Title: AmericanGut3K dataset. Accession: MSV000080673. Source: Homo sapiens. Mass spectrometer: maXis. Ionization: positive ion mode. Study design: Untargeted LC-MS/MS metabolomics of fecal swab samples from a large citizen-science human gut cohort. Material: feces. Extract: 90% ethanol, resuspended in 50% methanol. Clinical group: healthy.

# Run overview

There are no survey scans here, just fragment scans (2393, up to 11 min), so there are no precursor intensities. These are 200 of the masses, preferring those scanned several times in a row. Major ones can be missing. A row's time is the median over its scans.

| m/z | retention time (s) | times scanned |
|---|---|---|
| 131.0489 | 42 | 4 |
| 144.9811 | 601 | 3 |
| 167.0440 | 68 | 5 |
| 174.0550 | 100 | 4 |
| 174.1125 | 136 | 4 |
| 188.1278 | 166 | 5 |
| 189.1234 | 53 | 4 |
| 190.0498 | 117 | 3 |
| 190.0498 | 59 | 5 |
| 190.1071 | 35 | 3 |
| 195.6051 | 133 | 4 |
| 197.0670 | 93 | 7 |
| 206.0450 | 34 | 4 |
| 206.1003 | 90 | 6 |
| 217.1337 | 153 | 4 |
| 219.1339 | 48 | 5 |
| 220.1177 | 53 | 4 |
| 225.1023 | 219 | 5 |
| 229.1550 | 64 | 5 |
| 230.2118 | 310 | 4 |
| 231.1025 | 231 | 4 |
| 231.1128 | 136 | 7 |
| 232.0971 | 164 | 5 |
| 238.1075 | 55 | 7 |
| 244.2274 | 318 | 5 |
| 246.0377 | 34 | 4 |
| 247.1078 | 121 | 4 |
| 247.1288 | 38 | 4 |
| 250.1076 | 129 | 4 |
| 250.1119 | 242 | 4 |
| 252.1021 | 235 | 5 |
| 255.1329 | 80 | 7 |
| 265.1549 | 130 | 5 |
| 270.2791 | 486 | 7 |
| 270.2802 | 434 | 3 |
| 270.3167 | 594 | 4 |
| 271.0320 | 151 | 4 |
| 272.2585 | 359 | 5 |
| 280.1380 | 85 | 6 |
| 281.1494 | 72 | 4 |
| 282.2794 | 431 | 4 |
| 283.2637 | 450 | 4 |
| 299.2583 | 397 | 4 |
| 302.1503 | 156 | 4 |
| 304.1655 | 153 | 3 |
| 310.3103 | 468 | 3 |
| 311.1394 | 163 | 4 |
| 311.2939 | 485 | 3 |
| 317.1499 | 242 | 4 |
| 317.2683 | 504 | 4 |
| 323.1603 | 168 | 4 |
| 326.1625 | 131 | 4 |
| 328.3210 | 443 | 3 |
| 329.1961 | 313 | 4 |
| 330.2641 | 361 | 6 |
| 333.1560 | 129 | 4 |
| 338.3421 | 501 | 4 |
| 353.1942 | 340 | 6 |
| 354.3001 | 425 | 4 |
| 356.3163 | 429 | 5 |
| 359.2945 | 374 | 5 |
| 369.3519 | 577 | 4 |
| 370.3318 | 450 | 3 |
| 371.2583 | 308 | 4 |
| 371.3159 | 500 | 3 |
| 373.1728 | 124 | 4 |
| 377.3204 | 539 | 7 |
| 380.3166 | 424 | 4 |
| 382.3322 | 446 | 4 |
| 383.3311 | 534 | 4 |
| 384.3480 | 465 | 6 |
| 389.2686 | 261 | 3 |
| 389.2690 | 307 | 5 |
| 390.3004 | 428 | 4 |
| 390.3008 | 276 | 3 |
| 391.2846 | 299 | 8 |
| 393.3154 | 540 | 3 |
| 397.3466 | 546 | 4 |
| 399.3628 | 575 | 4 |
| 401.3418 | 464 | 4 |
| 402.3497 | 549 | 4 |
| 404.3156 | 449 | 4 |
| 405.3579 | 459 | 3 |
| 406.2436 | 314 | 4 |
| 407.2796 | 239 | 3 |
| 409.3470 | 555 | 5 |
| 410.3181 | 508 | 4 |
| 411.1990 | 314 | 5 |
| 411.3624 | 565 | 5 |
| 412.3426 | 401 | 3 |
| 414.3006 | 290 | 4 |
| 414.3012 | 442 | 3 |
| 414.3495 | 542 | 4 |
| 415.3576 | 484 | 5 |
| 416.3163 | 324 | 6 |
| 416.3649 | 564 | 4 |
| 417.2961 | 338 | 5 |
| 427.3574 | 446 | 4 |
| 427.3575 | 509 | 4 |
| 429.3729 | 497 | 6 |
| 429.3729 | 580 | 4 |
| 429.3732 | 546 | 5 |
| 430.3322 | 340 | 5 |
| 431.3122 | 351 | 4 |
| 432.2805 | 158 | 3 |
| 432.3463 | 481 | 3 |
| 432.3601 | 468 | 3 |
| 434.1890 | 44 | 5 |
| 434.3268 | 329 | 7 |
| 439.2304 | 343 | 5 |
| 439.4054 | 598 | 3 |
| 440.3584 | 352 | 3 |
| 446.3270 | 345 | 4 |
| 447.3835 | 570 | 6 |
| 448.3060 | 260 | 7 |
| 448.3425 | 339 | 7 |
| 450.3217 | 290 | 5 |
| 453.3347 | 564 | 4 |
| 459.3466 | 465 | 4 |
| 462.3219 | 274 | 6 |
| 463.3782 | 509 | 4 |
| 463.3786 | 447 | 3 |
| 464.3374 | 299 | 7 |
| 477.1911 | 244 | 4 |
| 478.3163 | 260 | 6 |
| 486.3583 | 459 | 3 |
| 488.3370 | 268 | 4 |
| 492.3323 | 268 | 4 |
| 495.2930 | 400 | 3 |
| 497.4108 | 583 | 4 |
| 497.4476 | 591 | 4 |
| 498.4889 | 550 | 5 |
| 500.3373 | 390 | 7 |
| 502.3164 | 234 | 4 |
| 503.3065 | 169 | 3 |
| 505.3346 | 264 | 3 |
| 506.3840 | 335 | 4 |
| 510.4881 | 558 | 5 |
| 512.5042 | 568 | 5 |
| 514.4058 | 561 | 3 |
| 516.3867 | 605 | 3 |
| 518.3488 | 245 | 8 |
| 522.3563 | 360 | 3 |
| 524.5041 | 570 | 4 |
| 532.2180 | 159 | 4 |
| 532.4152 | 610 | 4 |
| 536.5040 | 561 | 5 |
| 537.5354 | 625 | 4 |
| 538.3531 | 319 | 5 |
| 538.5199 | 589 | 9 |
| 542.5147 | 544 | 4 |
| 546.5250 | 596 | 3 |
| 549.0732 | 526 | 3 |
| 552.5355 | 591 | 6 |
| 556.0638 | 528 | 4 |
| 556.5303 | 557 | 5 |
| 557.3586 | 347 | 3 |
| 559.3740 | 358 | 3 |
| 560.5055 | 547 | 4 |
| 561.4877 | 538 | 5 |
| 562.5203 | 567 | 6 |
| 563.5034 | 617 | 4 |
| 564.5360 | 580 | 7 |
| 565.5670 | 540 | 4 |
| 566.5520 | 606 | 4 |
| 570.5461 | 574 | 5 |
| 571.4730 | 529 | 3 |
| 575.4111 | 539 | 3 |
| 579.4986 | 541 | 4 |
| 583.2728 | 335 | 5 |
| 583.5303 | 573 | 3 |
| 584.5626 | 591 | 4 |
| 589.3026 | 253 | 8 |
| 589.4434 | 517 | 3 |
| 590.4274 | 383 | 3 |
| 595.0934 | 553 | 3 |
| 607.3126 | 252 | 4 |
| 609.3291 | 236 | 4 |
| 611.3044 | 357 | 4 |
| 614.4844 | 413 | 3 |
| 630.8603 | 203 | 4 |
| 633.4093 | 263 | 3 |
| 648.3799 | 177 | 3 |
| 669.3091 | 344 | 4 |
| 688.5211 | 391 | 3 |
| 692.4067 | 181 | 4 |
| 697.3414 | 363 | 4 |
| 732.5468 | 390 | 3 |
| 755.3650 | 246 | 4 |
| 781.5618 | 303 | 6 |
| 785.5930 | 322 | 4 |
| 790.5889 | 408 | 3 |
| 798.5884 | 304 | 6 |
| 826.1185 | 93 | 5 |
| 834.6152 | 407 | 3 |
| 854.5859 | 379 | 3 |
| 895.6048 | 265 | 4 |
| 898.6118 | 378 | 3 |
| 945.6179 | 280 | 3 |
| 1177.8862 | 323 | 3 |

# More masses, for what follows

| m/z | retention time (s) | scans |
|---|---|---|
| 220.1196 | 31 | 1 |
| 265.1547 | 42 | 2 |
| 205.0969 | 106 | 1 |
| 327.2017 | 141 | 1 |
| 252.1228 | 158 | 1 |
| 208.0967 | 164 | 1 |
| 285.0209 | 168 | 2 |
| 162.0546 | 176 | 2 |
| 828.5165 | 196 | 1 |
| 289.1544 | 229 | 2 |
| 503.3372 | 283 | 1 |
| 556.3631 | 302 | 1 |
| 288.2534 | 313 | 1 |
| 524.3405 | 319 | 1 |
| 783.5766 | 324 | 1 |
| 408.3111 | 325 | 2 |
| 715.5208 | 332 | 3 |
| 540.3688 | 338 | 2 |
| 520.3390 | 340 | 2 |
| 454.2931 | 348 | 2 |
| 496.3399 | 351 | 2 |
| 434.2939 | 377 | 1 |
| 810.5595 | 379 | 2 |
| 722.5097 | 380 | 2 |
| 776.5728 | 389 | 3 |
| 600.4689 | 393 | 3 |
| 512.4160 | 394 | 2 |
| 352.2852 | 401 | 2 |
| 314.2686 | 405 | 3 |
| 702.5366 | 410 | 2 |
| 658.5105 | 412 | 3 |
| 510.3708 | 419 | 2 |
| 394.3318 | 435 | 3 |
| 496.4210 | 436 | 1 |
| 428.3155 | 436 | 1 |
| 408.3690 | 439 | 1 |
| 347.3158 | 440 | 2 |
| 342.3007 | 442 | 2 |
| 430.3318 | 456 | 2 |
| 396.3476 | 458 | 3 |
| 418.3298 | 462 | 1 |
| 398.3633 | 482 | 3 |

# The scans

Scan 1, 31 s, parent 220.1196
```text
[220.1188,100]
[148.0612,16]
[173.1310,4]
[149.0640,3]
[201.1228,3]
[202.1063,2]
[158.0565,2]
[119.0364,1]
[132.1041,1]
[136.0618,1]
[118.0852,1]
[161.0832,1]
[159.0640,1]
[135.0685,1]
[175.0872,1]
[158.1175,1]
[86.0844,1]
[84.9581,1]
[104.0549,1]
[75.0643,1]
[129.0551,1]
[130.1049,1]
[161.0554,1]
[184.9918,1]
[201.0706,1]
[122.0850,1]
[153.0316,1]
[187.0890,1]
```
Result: Tentatively Zeatin, CC(=CCNc1nc[nH]c2ncnc1-2)CO (C10H13N5O, [M+H]+). Class: Imidazopyrimidines.
Peak formulas, by exact mass: 220.1188: precursor; 148.0612: C6H6N5+ (loss of C4H8O); 136.0618: C5H6N5+ (loss of C5H8O)
Structure candidates for C10H13N5O [M+H]+, most likely first: 0.56 Zeatin, CC(=CCNc1nc[nH]c2ncnc1-2)CO; 0.44 not listed

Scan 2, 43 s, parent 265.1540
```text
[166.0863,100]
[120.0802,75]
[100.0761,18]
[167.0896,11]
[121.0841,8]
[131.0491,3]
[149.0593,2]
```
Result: Tentatively 2-(5-aminopentanoylamino)-3-phenylpropanoic acid, NCCCCC(=O)NC(Cc1ccccc1)C(=O)O or a related isomer (C14H20N2O3, [M+H]+). Class: Carboxylic acids and derivatives.
Peak formulas, by exact mass: 166.0863: C9H12NO2+ (loss of C5H9NO); 120.0802: C8H10N+ (loss of C6H11NO3); 100.0761: C5H10NO+ (loss of C9H11NO2)
Structure candidates for C14H20N2O3 [M+H]+, most likely first: 0.24 2-(5-aminopentanoylamino)-3-phenylpropanoic acid, NCCCCC(=O)NC(Cc1ccccc1)C(=O)O; 0.11 2-(4-aminopentanoylamino)-3-phenylpropanoic acid, CC(N)CCC(=O)NC(Cc1ccccc1)C(=O)O; 0.04 2-[(4-amino-2-methylbutanoyl)amino]-3-phenylpropanoic acid, CC(CCN)C(=O)NC(Cc1ccccc1)C(=O)O; 0.61 not listed

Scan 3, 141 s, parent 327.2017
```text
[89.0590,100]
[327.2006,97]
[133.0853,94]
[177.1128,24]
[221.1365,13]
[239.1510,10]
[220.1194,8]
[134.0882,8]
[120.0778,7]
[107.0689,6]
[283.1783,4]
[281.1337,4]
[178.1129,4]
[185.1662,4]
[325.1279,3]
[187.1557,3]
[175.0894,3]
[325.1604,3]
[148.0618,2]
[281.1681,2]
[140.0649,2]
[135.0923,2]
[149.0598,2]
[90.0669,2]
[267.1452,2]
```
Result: Tentatively heptaethylene glycol, OCCOCCOCCOCCOCCOCCOCCO (C14H30O8, [M+H]+). A better scan would help confirm this.
Peak formulas, by exact mass: 327.2006: precursor; 133.0853: C6H13O3+ (loss of C8H18O5); 89.0590: C4H9O2+
Structure candidates for C14H30O8 [M+H]+, most likely first: 0.54 heptaethylene glycol, OCCOCCOCCOCCOCCOCCOCCO; 0.46 not listed

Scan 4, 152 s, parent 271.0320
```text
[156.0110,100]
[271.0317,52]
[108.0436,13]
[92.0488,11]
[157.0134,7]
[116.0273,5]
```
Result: Level 2: sulfamethizole | C9H10N4O2S2 | [M+H]+ | Cc1nnc(NS(=O)(=O)c2ccc(N)cc2)s1.
Peak formulas, by exact mass: 271.0317: precursor; 156.0110: C6H6NO2S+ from *S(=O)(=O)c1ccc(N)cc1; 116.0273: C3H6N3S+ (loss of C6H5NO2S); 108.0436: C6H6NO+ (loss of C3H5N3OS2); 92.0488: C6H6N+ from *c1ccc(N)cc1

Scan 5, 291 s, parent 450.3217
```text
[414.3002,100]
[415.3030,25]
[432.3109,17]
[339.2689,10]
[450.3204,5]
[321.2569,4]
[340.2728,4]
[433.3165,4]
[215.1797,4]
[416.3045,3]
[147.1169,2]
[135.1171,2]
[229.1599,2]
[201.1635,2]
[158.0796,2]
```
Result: Level 2: Glycoursodeoxycholic acid | C26H43NO5 | [M+H]+ | N(CC(=O)O)C(=O)CCC(C)C1CCC2C3C(O)CC4CC(O)CCC4(C)C3CCC12C The isomer Glycohyodeoxycholic acid (CC(CCC(=O)NCC(=O)O)C1CCC2C3CC(O)C4CC(O)CCC4(C)C3CCC12C) fits about as well.
Peak formulas, by exact mass: 450.3204: precursor; 432.3109: C26H42NO4+ (loss of H2O); 414.3002: C26H40NO3+ (loss of 2 H2O); 321.2569: C24H33+; 215.1797: C16H23+; 201.1635: C15H21+; 147.1169: C11H15+; 135.1171: C10H15+

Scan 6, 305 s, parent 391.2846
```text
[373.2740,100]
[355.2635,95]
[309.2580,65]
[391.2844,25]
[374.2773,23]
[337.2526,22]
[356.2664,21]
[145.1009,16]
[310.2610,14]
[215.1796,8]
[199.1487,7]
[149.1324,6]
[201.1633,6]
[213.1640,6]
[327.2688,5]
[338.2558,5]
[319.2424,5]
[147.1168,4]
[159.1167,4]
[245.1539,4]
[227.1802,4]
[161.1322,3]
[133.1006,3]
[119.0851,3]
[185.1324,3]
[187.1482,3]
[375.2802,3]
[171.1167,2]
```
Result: Level 2: 12-Ketolithocholic acid | C24H38O4 | [M+H]+ | CC(CCC(=O)O)C1CCC2C3CCC4CC(O)CCC4(C)C3CC(=O)C12C. Class: Lipids and lipid-like molecules > Steroids and steroid derivatives.
Peak formulas, by exact mass: 391.2844: precursor; 373.2740: C24H37O3+ (loss of H2O); 355.2635: C24H35O2+ (loss of 2 H2O); 337.2526: C24H33O+ (loss of 3 H2O); 319.2424: C24H31+; 309.2580: C23H33+; 245.1539: C16H21O2+ (loss of C8H18O2); 215.1796: C16H23+ (loss of C8H16O4); 213.1640: C16H21+ (loss of C8H18O4); 201.1633: C15H21+ (loss of C9H18O4); 199.1487: C15H19+ (loss of C9H20O4); 161.1322: C12H17+; 149.1324: C11H17+; 145.1009: C11H13+

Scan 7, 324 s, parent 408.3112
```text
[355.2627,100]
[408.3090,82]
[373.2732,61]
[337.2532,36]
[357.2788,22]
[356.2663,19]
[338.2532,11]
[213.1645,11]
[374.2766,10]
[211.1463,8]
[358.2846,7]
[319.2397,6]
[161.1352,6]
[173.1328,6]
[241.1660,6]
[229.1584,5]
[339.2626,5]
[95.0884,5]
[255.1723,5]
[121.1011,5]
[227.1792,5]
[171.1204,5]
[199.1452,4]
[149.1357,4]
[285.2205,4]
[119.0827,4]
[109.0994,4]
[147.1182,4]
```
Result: Tentatively 7alpha-hydroxy-3-oxo-5beta-cholan-24-oate, CC(CCC(=O)O)C1CCC2C3C(O)CC4CC(=O)CCC4(C)C3CCC12C or a related isomer (C24H38O4, [M+NH4]+). Class: Steroids and steroid derivatives.
Peak formulas, by exact mass: 408.3090: precursor; 373.2732: C24H37O3+ (loss of H2O + NH3); 355.2627: C24H35O2+ (loss of 2 H2O + NH3); 173.1328: C13H17+; 121.1011: C9H13+
Structure candidates for C24H38O4 [M+NH4]+, most likely first: 0.40 7alpha-hydroxy-3-oxo-5beta-cholan-24-oate, CC(CCC(=O)O)C1CCC2C3C(O)CC4CC(=O)CCC4(C)C3CCC12C; 0.24 12alpha-hydroxy-3-oxo-5beta-cholan-24-oate, CC(CCC(=O)O)C1CCC2C3CCC4CC(=O)CCC4(C)C3CC(O)C12C; 0.06 3beta-Hydroxy-11-oxo-5beta-cholan-24-oic Acid, CC(CCC(=O)O)C1CCC2C3CCC4CC(O)CCC4(C)C3C(=O)CC12C; 0.05 CC(CCC(=O)O)C1CCC2C3CC(=O)C4CC(O)CCC4(C)C3CCC12C; 0.25 not listed

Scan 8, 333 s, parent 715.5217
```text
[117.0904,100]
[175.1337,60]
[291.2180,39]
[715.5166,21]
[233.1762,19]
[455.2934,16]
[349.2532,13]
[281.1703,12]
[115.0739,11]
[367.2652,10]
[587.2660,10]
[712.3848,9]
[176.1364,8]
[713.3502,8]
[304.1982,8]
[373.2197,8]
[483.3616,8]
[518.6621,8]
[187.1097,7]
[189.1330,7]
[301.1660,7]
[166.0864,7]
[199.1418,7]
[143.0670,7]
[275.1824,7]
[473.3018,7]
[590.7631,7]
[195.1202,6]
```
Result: Likely PPG (12), CC(O)COC(C)COC(C)COC(C)COC(C)COC(C)COC(C)COC(C)COC(C)COC(C)COC(C)COC(C)CO or a close isomer (C36H74O13, [M+H]+).

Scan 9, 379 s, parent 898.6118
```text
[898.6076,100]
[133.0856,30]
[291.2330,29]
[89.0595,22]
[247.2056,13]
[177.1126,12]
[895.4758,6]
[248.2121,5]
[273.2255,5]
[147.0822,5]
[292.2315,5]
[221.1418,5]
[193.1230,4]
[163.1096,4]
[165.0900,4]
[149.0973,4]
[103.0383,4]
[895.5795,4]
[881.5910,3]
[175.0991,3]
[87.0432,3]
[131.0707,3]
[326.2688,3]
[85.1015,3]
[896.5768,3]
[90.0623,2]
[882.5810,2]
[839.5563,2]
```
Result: Tentatively CCCCCCCCCc1ccc(OCCOCCOCCOCCOCCOCCOCCOCCOCCOCCOCCOCCOCCOCCOCCO)cc1 or a related isomer (C45H84O16, [M+NH4]+).
Peak formulas, by exact mass: 898.6076: precursor; 326.2688: C19H36NO3+; 248.2121: C17H28O+•; 247.2056: C17H27O+; 177.1126: C8H17O4+; 175.0991: C11H13NO+•; 165.0900: C10H13O2+; 133.0856: C6H13O3+; 131.0707: C6H11O3+; 103.0383: C4H7O3+; 89.0595: C4H9O2+; 87.0432: C4H7O2+; 85.1015: C6H13+
Structure candidates for C45H84O16 [M+NH4]+, most likely first: 0.39 CCCCCCCCCc1ccc(OCCOCCOCCOCCOCCOCCOCCOCCOCCOCCOCCOCCOCCOCCOCCO)cc1; 0.04 CCC(C)CCC(CC)c1ccc(OCCOCCOCCOCCOCCOCCOCCOCCOCCOCCOCCOCCOCCOCCOCCO)cc1; 0.57 not listed

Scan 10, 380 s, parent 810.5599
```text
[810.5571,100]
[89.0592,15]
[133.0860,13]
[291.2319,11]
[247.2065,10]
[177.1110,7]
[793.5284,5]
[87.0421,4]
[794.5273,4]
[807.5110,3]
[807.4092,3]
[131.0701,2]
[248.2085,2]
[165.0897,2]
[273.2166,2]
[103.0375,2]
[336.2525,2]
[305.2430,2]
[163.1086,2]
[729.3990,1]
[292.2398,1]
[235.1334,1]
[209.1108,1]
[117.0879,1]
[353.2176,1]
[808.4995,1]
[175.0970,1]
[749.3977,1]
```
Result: Tentatively CCCCCCCCCc1ccc(OCCOCCOCCOCCOCCOCCOCCOCCOCCOCCOCCOCCOCCO)cc1 or a related isomer (C41H76O14, [M+NH4]+).
Peak formulas, by exact mass: 810.5571: precursor; 793.5284: C41H77O14+ (loss of NH3); 336.2525: C20H34NO3+; 291.2319: C19H31O2+; 177.1110: C8H17O4+; 175.0970: C8H15O4+; 165.0897: C10H13O2+; 133.0860: C6H13O3+; 131.0701: C6H11O3+; 89.0592: C4H9O2+
Structure candidates for C41H76O14 [M+NH4]+, most likely first: 0.23 CCCCCCCCCc1ccc(OCCOCCOCCOCCOCCOCCOCCOCCOCCOCCOCCOCCOCCO)cc1; 0.05 CCCCCCC(C)(C)c1ccc(OCCOCCOCCOCCOCCOCCOCCOCCOCCOCCOCCOCCOCCO)cc1; 0.05 CCC(C)CCC(CC)c1ccc(OCCOCCOCCOCCOCCOCCOCCOCCOCCOCCOCCOCCOCCO)cc1; 0.03 CCCCCC(C)(CC)c1ccc(OCCOCCOCCOCCOCCOCCOCCOCCOCCOCCOCCOCCOCCO)cc1; 0.64 not listed

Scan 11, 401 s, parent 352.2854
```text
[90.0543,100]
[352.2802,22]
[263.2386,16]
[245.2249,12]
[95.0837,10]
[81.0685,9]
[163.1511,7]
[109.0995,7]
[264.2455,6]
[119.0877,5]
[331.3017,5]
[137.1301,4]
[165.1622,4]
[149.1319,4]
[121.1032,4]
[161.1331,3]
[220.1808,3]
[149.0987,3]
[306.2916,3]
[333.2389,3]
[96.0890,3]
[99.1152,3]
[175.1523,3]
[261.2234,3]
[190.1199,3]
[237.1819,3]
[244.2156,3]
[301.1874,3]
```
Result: A weak lead: FA 18:2 amide of alanine, C21H37NO3, [M+H]+.
Peak formulas, by exact mass: 352.2802: precursor; 245.2249: C18H29+ (loss of C3H9NO3); 149.1319: C11H17+; 90.0543: C3H8NO2+

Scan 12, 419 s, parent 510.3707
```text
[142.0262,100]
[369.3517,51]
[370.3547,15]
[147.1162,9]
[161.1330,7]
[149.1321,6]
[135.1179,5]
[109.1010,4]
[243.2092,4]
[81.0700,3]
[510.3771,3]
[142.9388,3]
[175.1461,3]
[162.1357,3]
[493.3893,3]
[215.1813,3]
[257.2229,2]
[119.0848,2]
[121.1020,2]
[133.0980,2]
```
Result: [M+H]+ of C29H52NO4P; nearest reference CC(C)CCCC(C)C1CCC2C3CC=C4CC(OP(=O)(O)OCCN)CCC4(C)C3CCC12C, or a close isomer.
Peak formulas, by exact mass: 369.3517: C27H45+ (loss of C2H8NO4P); 161.1330: C12H17+; 149.1321: C11H17+; 147.1162: C11H15+; 142.0262: C2H9NO4P+; 119.0848: C9H11+; 109.1010: C8H13+; 81.0700: C6H9+

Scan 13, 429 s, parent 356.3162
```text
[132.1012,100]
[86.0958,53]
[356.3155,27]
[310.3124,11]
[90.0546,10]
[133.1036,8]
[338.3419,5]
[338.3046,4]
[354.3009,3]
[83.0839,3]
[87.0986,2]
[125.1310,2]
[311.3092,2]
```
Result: C21H41NO3, [M+H]+, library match (level 2). SMILES CCCCCCCCCCCCCCC(=O)NC(CC(C)C)C(=O)O Branching and double-bond position are not determined by this spectrum.
Peak formulas, by exact mass: 356.3155: precursor; 338.3046: C21H40NO2+ (loss of H2O); 132.1012: C6H14NO2+; 86.0958: C5H12N+

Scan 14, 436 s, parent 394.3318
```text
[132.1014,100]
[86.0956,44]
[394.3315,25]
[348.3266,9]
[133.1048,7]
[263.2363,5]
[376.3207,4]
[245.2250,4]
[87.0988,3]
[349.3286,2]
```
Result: A weak lead: FA 18:2 amide of leucine, C24H43NO3, [M+H]+.
Peak formulas, by exact mass: 394.3315: precursor; 376.3207: C24H42NO2+ (loss of H2O); 263.2363: C18H31O+ (loss of C6H13NO2); 132.1014: C6H14NO2+; 86.0956: C5H12N+

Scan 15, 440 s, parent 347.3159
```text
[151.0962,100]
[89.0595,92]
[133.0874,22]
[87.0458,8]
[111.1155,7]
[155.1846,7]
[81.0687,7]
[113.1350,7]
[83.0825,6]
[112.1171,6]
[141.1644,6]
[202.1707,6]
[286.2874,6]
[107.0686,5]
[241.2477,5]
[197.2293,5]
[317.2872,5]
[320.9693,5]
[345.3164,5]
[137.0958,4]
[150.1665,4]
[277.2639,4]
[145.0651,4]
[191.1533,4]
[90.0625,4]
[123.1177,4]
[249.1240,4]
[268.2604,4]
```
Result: Tentatively 2-[2-(2-tetradecoxyethoxy)ethoxy]ethanol, CCCCCCCCCCCCCCOCCOCCOCCO or a related isomer (C20H42O4, [M+H]+). A better scan would help confirm this.
Peak formulas, by exact mass: 151.0962: C6H15O4+ (loss of C14H28); 141.1644: C10H21+; 137.0958: C9H13O+

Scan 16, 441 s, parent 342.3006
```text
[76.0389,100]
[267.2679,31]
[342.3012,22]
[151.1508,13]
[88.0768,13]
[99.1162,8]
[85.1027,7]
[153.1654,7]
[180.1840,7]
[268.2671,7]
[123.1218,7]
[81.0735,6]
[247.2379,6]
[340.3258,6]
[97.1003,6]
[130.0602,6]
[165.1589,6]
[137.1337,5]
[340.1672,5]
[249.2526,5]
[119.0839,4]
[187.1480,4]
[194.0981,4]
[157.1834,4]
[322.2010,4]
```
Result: Tentatively N-octadecanoyl-glycine, CCCCCCCCCCCCCCCCCC(=O)NCC(=O)O or a related isomer (C20H39NO3, [M+H]+). Class: Carboxylic acids and derivatives.
Peak formulas, by exact mass: 342.3012: precursor; 267.2679: C18H35O+ (loss of C2H5NO2); 187.1480: C14H19+; 99.1162: C7H15+; 97.1003: C7H13+; 76.0389: C2H6NO2+
Structure candidates for C20H39NO3 [M+H]+, most likely first: 0.33 N-octadecanoyl-glycine, CCCCCCCCCCCCCCCCCC(=O)NCC(=O)O; 0.67 not listed

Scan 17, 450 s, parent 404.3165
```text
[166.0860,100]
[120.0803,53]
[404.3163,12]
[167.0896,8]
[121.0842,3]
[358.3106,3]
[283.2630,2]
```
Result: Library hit: Phe-C16:0; C25H41NO3; [M+H]+; CCCCCCCCCCCCCCCC(=O)NC(Cc1ccccc1)C(=O)O. The spectrum does not separate it from FA 16:0 amide of phenylalanine.
Peak formulas, by exact mass: 404.3163: precursor; 358.3106: C24H40NO+ (loss of CH2O2); 283.2630: C18H35O2+ (loss of C7H7NO); 166.0860: C9H12NO2+; 120.0803: C8H10N+

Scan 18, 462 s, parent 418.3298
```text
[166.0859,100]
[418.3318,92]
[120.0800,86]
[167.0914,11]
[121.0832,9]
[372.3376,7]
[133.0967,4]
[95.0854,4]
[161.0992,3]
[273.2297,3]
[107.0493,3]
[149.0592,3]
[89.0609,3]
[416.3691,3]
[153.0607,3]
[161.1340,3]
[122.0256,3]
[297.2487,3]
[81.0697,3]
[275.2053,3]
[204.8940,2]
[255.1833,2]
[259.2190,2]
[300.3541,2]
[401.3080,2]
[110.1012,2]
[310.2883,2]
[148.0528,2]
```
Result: Tentatively Phe-C17:0, CCCCCCCCCCCCCCCCC(=O)NC(Cc1ccccc1)C(=O)O or a related isomer (C26H43NO3, [M+H]+). This structure is predicted, not taken from a compound database. Class: Carboxylic acids and derivatives.
Peak formulas, by exact mass: 418.3318: precursor; 166.0859: C9H12NO2+; 120.0800: C8H10N+

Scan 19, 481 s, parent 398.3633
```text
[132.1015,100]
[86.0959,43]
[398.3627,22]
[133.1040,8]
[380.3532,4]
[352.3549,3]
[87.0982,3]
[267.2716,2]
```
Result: C24H47NO3, [M+H]+, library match (level 2). SMILES CCCCCCCCCCCCCCCCCC(=O)NC(CC(C)C)C(=O)O Branching and double-bond position are not determined by this spectrum.
Peak formulas, by exact mass: 398.3627: precursor; 132.1015: C6H14NO2+; 86.0959: C5H12N+

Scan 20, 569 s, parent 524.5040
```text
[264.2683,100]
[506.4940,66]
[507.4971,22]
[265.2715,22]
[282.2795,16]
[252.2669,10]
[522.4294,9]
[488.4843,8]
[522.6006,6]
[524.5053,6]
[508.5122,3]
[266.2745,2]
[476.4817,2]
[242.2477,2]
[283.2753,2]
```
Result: ceramide; Cer 18:1;O2/15:0; C33H65NO3; [M+H]+.
Peak formulas, by exact mass: 524.5053: precursor; 282.2795: C18H36NO+; 264.2683: C18H34N+

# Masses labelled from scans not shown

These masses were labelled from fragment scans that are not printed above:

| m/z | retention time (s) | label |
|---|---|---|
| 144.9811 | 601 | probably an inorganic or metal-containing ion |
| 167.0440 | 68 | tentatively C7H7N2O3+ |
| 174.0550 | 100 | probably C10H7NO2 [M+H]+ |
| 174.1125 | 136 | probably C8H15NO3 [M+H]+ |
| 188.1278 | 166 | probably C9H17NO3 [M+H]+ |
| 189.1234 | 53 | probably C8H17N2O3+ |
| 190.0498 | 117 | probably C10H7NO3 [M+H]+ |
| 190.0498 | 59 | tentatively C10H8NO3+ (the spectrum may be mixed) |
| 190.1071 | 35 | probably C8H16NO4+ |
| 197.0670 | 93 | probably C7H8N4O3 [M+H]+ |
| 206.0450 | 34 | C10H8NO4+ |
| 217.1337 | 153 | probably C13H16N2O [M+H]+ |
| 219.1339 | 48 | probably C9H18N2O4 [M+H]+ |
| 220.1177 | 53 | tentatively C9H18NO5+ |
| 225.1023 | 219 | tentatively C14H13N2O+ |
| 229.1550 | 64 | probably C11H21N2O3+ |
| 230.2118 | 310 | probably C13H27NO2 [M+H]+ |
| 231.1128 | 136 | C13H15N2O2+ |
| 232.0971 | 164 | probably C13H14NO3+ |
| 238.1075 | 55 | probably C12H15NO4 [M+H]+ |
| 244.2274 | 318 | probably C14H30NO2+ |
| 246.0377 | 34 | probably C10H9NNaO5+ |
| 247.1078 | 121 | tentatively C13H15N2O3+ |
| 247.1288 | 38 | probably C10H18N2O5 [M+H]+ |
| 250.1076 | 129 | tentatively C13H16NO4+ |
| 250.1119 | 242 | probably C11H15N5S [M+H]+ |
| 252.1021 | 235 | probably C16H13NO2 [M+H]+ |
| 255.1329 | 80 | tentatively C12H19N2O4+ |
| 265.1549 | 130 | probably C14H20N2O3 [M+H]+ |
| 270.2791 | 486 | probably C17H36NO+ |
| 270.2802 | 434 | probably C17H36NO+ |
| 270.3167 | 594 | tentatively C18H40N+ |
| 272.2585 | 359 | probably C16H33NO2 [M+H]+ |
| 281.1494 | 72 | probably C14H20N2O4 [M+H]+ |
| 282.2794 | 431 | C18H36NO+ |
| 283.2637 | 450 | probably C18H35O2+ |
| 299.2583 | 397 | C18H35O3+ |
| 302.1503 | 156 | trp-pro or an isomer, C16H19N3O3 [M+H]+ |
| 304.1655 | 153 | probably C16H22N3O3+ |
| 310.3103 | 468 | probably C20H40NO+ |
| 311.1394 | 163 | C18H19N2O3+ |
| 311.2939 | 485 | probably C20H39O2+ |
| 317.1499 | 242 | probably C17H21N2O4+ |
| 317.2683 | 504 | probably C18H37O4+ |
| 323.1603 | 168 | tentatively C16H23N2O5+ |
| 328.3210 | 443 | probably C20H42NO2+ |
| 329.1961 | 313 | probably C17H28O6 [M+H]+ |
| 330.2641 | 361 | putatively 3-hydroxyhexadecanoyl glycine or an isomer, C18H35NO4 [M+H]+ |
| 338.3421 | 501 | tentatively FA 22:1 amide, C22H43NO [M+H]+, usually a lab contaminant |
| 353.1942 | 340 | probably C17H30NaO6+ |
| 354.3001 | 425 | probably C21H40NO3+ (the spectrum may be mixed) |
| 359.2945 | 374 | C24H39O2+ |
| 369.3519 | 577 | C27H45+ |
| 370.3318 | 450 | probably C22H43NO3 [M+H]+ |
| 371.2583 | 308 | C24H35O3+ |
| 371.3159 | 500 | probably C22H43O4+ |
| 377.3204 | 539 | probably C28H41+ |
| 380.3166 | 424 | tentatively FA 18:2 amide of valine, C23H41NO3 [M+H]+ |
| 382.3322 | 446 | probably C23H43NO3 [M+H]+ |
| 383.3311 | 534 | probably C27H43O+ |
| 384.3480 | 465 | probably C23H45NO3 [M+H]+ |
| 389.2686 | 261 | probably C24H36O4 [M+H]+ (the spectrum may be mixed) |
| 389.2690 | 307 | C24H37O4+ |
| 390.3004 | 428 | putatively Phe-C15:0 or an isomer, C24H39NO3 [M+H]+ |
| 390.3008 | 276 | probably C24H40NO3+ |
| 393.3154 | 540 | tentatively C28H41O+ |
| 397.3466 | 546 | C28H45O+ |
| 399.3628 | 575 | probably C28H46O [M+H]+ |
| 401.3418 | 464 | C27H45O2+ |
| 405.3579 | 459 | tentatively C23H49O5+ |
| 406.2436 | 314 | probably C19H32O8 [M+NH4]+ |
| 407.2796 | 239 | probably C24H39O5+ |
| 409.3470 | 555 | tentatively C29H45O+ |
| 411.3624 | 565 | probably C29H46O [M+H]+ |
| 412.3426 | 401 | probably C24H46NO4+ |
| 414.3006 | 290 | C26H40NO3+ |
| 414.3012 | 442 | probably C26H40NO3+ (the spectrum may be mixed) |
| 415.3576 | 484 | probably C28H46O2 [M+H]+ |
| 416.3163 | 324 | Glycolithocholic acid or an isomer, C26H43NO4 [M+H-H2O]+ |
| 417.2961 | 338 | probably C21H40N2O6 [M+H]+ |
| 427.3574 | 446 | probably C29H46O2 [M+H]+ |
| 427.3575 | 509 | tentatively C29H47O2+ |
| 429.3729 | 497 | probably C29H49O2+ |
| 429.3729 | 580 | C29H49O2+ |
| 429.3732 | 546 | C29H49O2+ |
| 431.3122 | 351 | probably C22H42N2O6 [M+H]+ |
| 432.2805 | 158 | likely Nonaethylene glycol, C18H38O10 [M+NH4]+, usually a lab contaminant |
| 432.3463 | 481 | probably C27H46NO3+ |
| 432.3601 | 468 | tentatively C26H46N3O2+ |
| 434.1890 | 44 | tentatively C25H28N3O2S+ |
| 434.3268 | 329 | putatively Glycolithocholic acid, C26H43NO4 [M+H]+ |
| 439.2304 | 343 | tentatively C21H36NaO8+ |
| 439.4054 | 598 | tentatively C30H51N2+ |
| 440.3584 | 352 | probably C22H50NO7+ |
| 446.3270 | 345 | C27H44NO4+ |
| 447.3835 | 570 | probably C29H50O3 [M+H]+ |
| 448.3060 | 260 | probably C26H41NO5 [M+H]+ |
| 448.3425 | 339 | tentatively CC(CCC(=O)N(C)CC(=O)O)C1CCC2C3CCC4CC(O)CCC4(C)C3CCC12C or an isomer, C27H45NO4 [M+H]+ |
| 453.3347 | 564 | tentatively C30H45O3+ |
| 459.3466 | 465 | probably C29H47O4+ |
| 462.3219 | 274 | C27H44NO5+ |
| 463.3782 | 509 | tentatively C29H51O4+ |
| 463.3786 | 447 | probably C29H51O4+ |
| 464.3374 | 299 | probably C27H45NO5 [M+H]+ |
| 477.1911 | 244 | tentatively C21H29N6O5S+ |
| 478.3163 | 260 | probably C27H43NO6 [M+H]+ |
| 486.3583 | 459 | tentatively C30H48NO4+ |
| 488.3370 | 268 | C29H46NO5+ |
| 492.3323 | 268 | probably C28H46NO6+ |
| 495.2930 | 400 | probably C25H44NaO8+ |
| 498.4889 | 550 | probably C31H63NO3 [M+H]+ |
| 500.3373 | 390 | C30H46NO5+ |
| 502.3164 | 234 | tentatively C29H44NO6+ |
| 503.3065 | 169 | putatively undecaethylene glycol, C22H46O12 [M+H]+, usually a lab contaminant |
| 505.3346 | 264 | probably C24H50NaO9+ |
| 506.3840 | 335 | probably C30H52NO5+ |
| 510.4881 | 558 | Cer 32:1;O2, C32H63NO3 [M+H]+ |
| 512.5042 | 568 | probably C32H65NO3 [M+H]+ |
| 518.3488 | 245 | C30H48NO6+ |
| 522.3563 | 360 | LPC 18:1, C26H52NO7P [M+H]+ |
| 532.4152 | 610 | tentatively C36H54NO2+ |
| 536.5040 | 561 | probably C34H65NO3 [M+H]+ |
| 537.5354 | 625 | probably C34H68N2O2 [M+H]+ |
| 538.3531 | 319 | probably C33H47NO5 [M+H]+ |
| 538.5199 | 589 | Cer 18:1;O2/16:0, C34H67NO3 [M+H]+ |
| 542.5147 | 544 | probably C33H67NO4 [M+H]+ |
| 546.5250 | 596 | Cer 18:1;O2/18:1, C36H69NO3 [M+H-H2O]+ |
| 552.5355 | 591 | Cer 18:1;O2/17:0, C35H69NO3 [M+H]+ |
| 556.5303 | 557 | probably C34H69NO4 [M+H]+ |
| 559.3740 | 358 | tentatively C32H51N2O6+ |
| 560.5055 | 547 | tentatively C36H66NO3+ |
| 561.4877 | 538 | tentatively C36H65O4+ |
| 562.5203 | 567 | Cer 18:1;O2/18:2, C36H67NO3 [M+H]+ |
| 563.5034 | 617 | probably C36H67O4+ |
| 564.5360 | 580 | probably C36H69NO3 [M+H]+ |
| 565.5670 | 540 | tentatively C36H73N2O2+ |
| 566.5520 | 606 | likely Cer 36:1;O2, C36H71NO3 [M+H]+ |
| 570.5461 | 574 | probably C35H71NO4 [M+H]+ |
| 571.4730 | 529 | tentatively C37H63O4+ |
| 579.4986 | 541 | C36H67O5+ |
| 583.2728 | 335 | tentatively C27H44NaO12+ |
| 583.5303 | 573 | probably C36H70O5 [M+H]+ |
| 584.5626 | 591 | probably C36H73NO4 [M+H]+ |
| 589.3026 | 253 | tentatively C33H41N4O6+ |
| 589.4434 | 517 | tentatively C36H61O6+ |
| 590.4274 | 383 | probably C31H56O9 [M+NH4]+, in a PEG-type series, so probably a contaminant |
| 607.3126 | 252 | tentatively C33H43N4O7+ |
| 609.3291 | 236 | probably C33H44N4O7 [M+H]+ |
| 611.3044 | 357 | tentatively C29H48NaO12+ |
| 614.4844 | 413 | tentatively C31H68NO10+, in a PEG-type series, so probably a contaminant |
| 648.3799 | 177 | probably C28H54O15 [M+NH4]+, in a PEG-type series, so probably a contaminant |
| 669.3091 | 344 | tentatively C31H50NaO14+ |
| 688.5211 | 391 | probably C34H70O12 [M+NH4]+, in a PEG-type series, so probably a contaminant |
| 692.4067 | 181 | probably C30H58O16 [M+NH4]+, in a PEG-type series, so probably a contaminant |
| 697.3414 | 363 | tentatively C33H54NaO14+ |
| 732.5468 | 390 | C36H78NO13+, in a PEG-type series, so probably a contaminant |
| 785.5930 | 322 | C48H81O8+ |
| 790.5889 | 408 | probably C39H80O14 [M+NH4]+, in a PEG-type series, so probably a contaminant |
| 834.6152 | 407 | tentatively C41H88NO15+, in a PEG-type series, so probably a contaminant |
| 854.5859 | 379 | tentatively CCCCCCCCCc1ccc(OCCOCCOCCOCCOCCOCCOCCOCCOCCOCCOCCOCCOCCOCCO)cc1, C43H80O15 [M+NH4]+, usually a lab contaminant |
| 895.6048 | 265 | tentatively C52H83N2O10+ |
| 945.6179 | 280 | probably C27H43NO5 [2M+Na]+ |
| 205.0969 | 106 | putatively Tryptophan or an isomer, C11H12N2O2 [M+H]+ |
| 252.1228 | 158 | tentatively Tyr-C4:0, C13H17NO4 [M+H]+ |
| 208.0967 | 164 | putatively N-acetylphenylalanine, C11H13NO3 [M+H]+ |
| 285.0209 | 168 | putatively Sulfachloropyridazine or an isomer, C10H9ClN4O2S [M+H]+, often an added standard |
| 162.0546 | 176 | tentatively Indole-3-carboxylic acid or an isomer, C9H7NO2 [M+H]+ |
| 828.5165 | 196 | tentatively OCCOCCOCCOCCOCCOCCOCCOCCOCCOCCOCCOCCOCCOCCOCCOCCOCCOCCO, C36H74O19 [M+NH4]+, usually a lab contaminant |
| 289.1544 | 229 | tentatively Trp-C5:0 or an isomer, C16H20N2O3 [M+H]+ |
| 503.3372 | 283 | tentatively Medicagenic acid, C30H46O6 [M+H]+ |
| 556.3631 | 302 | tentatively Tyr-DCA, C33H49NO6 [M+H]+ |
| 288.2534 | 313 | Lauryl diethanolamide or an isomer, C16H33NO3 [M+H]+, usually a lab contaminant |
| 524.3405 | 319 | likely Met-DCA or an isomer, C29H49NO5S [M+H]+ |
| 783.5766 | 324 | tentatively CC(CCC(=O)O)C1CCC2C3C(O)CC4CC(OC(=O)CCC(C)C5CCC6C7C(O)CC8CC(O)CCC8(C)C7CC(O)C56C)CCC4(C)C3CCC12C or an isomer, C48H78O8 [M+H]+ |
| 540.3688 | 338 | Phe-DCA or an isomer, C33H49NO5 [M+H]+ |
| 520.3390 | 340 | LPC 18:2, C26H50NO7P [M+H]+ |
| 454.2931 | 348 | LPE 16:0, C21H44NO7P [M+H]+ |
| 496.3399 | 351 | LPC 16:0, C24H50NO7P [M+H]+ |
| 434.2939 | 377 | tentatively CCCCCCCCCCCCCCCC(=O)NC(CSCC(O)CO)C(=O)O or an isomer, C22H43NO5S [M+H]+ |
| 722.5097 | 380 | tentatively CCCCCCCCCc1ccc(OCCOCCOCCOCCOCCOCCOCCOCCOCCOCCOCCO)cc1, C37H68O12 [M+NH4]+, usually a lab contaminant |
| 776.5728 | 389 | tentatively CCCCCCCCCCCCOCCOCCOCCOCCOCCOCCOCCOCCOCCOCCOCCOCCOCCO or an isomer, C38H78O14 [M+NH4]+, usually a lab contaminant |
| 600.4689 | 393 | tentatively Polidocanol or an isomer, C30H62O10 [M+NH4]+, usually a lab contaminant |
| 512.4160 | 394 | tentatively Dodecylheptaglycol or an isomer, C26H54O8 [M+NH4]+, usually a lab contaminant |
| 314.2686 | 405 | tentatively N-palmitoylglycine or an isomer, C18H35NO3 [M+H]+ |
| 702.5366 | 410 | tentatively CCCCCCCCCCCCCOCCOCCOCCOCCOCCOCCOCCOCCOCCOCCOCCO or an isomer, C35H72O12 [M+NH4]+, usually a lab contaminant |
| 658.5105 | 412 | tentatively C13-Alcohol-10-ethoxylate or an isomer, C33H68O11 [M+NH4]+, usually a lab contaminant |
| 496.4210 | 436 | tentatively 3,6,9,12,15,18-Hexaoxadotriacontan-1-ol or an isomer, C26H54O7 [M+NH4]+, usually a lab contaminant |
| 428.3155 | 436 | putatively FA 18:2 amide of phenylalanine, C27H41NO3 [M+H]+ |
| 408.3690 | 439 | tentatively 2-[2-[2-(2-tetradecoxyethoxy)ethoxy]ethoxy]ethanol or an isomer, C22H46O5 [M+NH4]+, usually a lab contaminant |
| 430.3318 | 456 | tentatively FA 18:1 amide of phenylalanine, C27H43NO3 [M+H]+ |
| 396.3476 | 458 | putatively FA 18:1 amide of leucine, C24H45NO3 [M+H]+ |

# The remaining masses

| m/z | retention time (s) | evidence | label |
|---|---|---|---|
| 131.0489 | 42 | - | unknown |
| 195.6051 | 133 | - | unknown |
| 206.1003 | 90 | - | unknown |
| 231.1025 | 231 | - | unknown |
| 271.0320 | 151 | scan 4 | putatively sulfamethizole, C9H10N4O2S2 [M+H]+, often an added standard |
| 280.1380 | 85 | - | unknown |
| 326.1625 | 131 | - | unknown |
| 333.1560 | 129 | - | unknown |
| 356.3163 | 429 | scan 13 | putatively CCCCCCCCCCCCCCC(=O)NC(CC(C)C)C(=O)O or an isomer, C21H41NO3 [M+H]+ |
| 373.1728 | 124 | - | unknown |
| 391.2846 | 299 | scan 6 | putatively 12-Ketolithocholic acid, C24H38O4 [M+H]+ |
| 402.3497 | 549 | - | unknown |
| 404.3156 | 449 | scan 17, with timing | putatively Phe-C16:0 or an isomer, C25H41NO3 [M+H]+, though it may just be [M+Na]+ of the molecule that gives 382.3322 (C23H43NO3) |
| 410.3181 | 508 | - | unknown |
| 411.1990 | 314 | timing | probably [M+Na]+ of the molecule that gives 406.2436 (C19H32O8) |
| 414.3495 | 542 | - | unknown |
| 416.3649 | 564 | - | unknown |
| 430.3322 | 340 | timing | probably [M+H-H2O]+ of the molecule that gives 448.3425 (C27H45NO4) |
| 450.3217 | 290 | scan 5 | putatively Glycoursodeoxycholic acid or an isomer, C26H43NO5 [M+H]+ |
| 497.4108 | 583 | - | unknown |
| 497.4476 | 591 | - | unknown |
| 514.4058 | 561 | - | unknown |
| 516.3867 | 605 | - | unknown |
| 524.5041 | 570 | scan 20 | Cer 18:1;O2/15:0, C33H65NO3 [M+H]+ |
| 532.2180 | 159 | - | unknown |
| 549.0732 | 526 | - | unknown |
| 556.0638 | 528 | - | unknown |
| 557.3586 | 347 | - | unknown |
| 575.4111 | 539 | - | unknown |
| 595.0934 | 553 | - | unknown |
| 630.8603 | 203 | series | probably an ethoxylated polymer, one of a series 44.026 Da apart in neutral mass |
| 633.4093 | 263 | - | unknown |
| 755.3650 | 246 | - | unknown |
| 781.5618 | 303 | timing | probably [2M+H]+ of the molecule that gives 391.2846 (putatively 12-Ketolithocholic acid) |
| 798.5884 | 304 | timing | probably [2M+NH4]+ of the molecule that gives 391.2846 (putatively 12-Ketolithocholic acid) |
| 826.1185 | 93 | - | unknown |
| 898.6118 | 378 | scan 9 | tentatively CCCCCCCCCc1ccc(OCCOCCOCCOCCOCCOCCOCCOCCOCCOCCOCCOCCOCCOCCOCCO)cc1 or an isomer, C45H84O16 [M+NH4]+, usually a lab contaminant |
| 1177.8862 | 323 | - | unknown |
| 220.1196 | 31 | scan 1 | tentatively Zeatin, C10H13N5O [M+H]+ |
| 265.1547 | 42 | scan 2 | tentatively 2-(5-aminopentanoylamino)-3-phenylpropanoic acid or an isomer, C14H20N2O3 [M+H]+ |
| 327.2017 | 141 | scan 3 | tentatively heptaethylene glycol, C14H30O8 [M+H]+, usually a lab contaminant |
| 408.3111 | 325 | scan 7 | tentatively 7alpha-hydroxy-3-oxo-5beta-cholan-24-oate or an isomer, C24H38O4 [M+NH4]+ |
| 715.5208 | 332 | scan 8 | likely PPG (12) or an isomer, C36H74O13 [M+H]+, usually a lab contaminant |
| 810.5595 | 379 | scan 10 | tentatively CCCCCCCCCc1ccc(OCCOCCOCCOCCOCCOCCOCCOCCOCCOCCOCCOCCOCCO)cc1 or an isomer, C41H76O14 [M+NH4]+, usually a lab contaminant |
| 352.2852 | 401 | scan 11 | tentatively FA 18:2 amide of alanine, C21H37NO3 [M+H]+ |
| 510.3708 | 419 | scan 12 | tentatively CC(C)CCCC(C)C1CCC2C3CC=C4CC(OP(=O)(O)OCCN)CCC4(C)C3CCC12C or an isomer, C29H52NO4P [M+H]+ |
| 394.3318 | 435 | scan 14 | tentatively FA 18:2 amide of leucine, C24H43NO3 [M+H]+ |
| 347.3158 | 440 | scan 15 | tentatively 2-[2-(2-tetradecoxyethoxy)ethoxy]ethanol or an isomer, C20H42O4 [M+H]+, usually a lab contaminant |
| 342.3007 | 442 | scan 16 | tentatively N-octadecanoyl-glycine or an isomer, C20H39NO3 [M+H]+ |
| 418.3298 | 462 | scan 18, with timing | tentatively Phe-C17:0 or an isomer, C26H43NO3 [M+H]+, though it may just be [M+Na]+ of the molecule that gives 396.3476 (putatively FA 18:1 amide of leucine) |
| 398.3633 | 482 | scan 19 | putatively CCCCCCCCCCCCCCCCCC(=O)NC(CC(C)C)C(=O)O or an isomer, C24H47NO3 [M+H]+ |

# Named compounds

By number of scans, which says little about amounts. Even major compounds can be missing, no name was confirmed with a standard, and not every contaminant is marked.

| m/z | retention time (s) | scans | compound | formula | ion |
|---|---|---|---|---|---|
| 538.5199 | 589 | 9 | Cer 18:1;O2/16:0 | C34H67NO3 | [M+H]+ |
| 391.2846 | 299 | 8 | putatively 12-Ketolithocholic acid | C24H38O4 | [M+H]+ |
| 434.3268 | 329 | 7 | putatively Glycolithocholic acid | C26H43NO4 | [M+H]+ |
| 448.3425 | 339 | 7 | tentatively CC(CCC(=O)N(C)CC(=O)O)C1CCC2C3CCC4CC(O)CCC4(C)C3CCC12C or an isomer | C27H45NO4 | [M+H]+ |
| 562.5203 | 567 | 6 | Cer 18:1;O2/18:2 | C36H67NO3 | [M+H]+ |
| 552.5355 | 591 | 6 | Cer 18:1;O2/17:0 | C35H69NO3 | [M+H]+ |
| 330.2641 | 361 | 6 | putatively 3-hydroxyhexadecanoyl glycine or an isomer | C18H35NO4 | [M+H]+ |
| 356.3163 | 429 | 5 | putatively CCCCCCCCCCCCCCC(=O)NC(CC(C)C)C(=O)O or an isomer | C21H41NO3 | [M+H]+ |
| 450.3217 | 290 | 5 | putatively Glycoursodeoxycholic acid or an isomer | C26H43NO5 | [M+H]+ |
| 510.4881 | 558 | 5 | Cer 32:1;O2 | C32H63NO3 | [M+H]+ |
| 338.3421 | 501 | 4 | tentatively FA 22:1 amide, usually a lab contaminant | C22H43NO | [M+H]+ |
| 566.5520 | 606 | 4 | likely Cer 36:1;O2 | C36H71NO3 | [M+H]+ |
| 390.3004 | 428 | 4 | putatively Phe-C15:0 or an isomer | C24H39NO3 | [M+H]+ |
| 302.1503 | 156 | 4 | trp-pro or an isomer | C16H19N3O3 | [M+H]+ |
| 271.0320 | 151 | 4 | putatively sulfamethizole, often an added standard | C9H10N4O2S2 | [M+H]+ |
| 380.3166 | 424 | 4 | tentatively FA 18:2 amide of valine | C23H41NO3 | [M+H]+ |
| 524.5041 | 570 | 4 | Cer 18:1;O2/15:0 | C33H65NO3 | [M+H]+ |
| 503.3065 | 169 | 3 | putatively undecaethylene glycol, usually a lab contaminant | C22H46O12 | [M+H]+ |
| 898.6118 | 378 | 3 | tentatively CCCCCCCCCc1ccc(OCCOCCOCCOCCOCCOCCOCCOCCOCCOCCOCCOCCOCCOCCOCCO)cc1 or an isomer, usually a lab contaminant | C45H84O16 | [M+NH4]+ |
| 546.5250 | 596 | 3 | Cer 18:1;O2/18:1 | C36H69NO3 | [M+H-H2O]+ |
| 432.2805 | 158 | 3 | likely Nonaethylene glycol, usually a lab contaminant | C18H38O10 | [M+NH4]+ |
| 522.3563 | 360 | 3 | LPC 18:1 | C26H52NO7P | [M+H]+ |
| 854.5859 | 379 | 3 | tentatively CCCCCCCCCc1ccc(OCCOCCOCCOCCOCCOCCOCCOCCOCCOCCOCCOCCOCCOCCO)cc1, usually a lab contaminant | C43H80O15 | [M+NH4]+ |
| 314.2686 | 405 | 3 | tentatively N-palmitoylglycine or an isomer | C18H35NO3 | [M+H]+ |
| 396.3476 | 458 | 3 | putatively FA 18:1 amide of leucine | C24H45NO3 | [M+H]+ |
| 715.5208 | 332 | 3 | likely PPG (12) or an isomer, usually a lab contaminant | C36H74O13 | [M+H]+ |
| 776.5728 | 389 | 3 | tentatively CCCCCCCCCCCCOCCOCCOCCOCCOCCOCCOCCOCCOCCOCCOCCOCCOCCO or an isomer, usually a lab contaminant | C38H78O14 | [M+NH4]+ |
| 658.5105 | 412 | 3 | tentatively C13-Alcohol-10-ethoxylate or an isomer, usually a lab contaminant | C33H68O11 | [M+NH4]+ |
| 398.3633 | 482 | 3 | putatively CCCCCCCCCCCCCCCCCC(=O)NC(CC(C)C)C(=O)O or an isomer | C24H47NO3 | [M+H]+ |
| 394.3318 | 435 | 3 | tentatively FA 18:2 amide of leucine | C24H43NO3 | [M+H]+ |
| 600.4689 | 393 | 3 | tentatively Polidocanol or an isomer, usually a lab contaminant | C30H62O10 | [M+NH4]+ |
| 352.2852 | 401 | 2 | tentatively FA 18:2 amide of alanine | C21H37NO3 | [M+H]+ |
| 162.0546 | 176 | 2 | tentatively Indole-3-carboxylic acid or an isomer | C9H7NO2 | [M+H]+ |
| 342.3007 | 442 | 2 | tentatively N-octadecanoyl-glycine or an isomer | C20H39NO3 | [M+H]+ |
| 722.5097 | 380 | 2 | tentatively CCCCCCCCCc1ccc(OCCOCCOCCOCCOCCOCCOCCOCCOCCOCCOCCO)cc1, usually a lab contaminant | C37H68O12 | [M+NH4]+ |
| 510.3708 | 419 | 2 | tentatively CC(C)CCCC(C)C1CCC2C3CC=C4CC(OP(=O)(O)OCCN)CCC4(C)C3CCC12C or an isomer | C29H52NO4P | [M+H]+ |
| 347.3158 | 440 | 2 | tentatively 2-[2-(2-tetradecoxyethoxy)ethoxy]ethanol or an isomer, usually a lab contaminant | C20H42O4 | [M+H]+ |
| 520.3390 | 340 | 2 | LPC 18:2 | C26H50NO7P | [M+H]+ |
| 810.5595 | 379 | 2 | tentatively CCCCCCCCCc1ccc(OCCOCCOCCOCCOCCOCCOCCOCCOCCOCCOCCOCCOCCO)cc1 or an isomer, usually a lab contaminant | C41H76O14 | [M+NH4]+ |
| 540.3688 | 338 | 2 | Phe-DCA or an isomer | C33H49NO5 | [M+H]+ |
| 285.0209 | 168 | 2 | putatively Sulfachloropyridazine or an isomer, often an added standard | C10H9ClN4O2S | [M+H]+ |
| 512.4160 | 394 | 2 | tentatively Dodecylheptaglycol or an isomer, usually a lab contaminant | C26H54O8 | [M+NH4]+ |
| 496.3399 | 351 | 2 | LPC 16:0 | C24H50NO7P | [M+H]+ |
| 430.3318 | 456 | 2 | tentatively FA 18:1 amide of phenylalanine | C27H43NO3 | [M+H]+ |
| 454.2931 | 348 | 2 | LPE 16:0 | C21H44NO7P | [M+H]+ |
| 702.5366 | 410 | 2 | tentatively CCCCCCCCCCCCCOCCOCCOCCOCCOCCOCCOCCOCCOCCOCCOCCO or an isomer, usually a lab contaminant | C35H72O12 | [M+NH4]+ |
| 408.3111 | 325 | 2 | tentatively 7alpha-hydroxy-3-oxo-5beta-cholan-24-oate or an isomer | C24H38O4 | [M+NH4]+ |
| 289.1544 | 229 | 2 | tentatively Trp-C5:0 or an isomer | C16H20N2O3 | [M+H]+ |
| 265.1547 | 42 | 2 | tentatively 2-(5-aminopentanoylamino)-3-phenylpropanoic acid or an isomer | C14H20N2O3 | [M+H]+ |
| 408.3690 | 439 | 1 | tentatively 2-[2-[2-(2-tetradecoxyethoxy)ethoxy]ethoxy]ethanol or an isomer, usually a lab contaminant | C22H46O5 | [M+NH4]+ |
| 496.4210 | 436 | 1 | tentatively 3,6,9,12,15,18-Hexaoxadotriacontan-1-ol or an isomer, usually a lab contaminant | C26H54O7 | [M+NH4]+ |
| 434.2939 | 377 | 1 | tentatively CCCCCCCCCCCCCCCC(=O)NC(CSCC(O)CO)C(=O)O or an isomer | C22H43NO5S | [M+H]+ |
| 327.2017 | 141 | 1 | tentatively heptaethylene glycol, usually a lab contaminant | C14H30O8 | [M+H]+ |
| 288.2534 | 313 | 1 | Lauryl diethanolamide or an isomer, usually a lab contaminant | C16H33NO3 | [M+H]+ |
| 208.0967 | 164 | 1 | putatively N-acetylphenylalanine | C11H13NO3 | [M+H]+ |
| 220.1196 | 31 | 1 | tentatively Zeatin | C10H13N5O | [M+H]+ |
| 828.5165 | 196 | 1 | tentatively OCCOCCOCCOCCOCCOCCOCCOCCOCCOCCOCCOCCOCCOCCOCCOCCOCCOCCO, usually a lab contaminant | C36H74O19 | [M+NH4]+ |
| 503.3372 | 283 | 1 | tentatively Medicagenic acid | C30H46O6 | [M+H]+ |
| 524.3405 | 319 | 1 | likely Met-DCA or an isomer | C29H49NO5S | [M+H]+ |
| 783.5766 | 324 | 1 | tentatively CC(CCC(=O)O)C1CCC2C3C(O)CC4CC(OC(=O)CCC(C)C5CCC6C7C(O)CC8CC(O)CCC8(C)C7CC(O)C56C)CCC4(C)C3CCC12C or an isomer | C48H78O8 | [M+H]+ |
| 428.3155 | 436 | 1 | putatively FA 18:2 amide of phenylalanine | C27H41NO3 | [M+H]+ |
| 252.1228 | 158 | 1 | tentatively Tyr-C4:0 | C13H17NO4 | [M+H]+ |
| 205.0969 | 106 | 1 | putatively Tryptophan or an isomer | C11H12N2O2 | [M+H]+ |
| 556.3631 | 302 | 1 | tentatively Tyr-DCA | C33H49NO6 | [M+H]+ |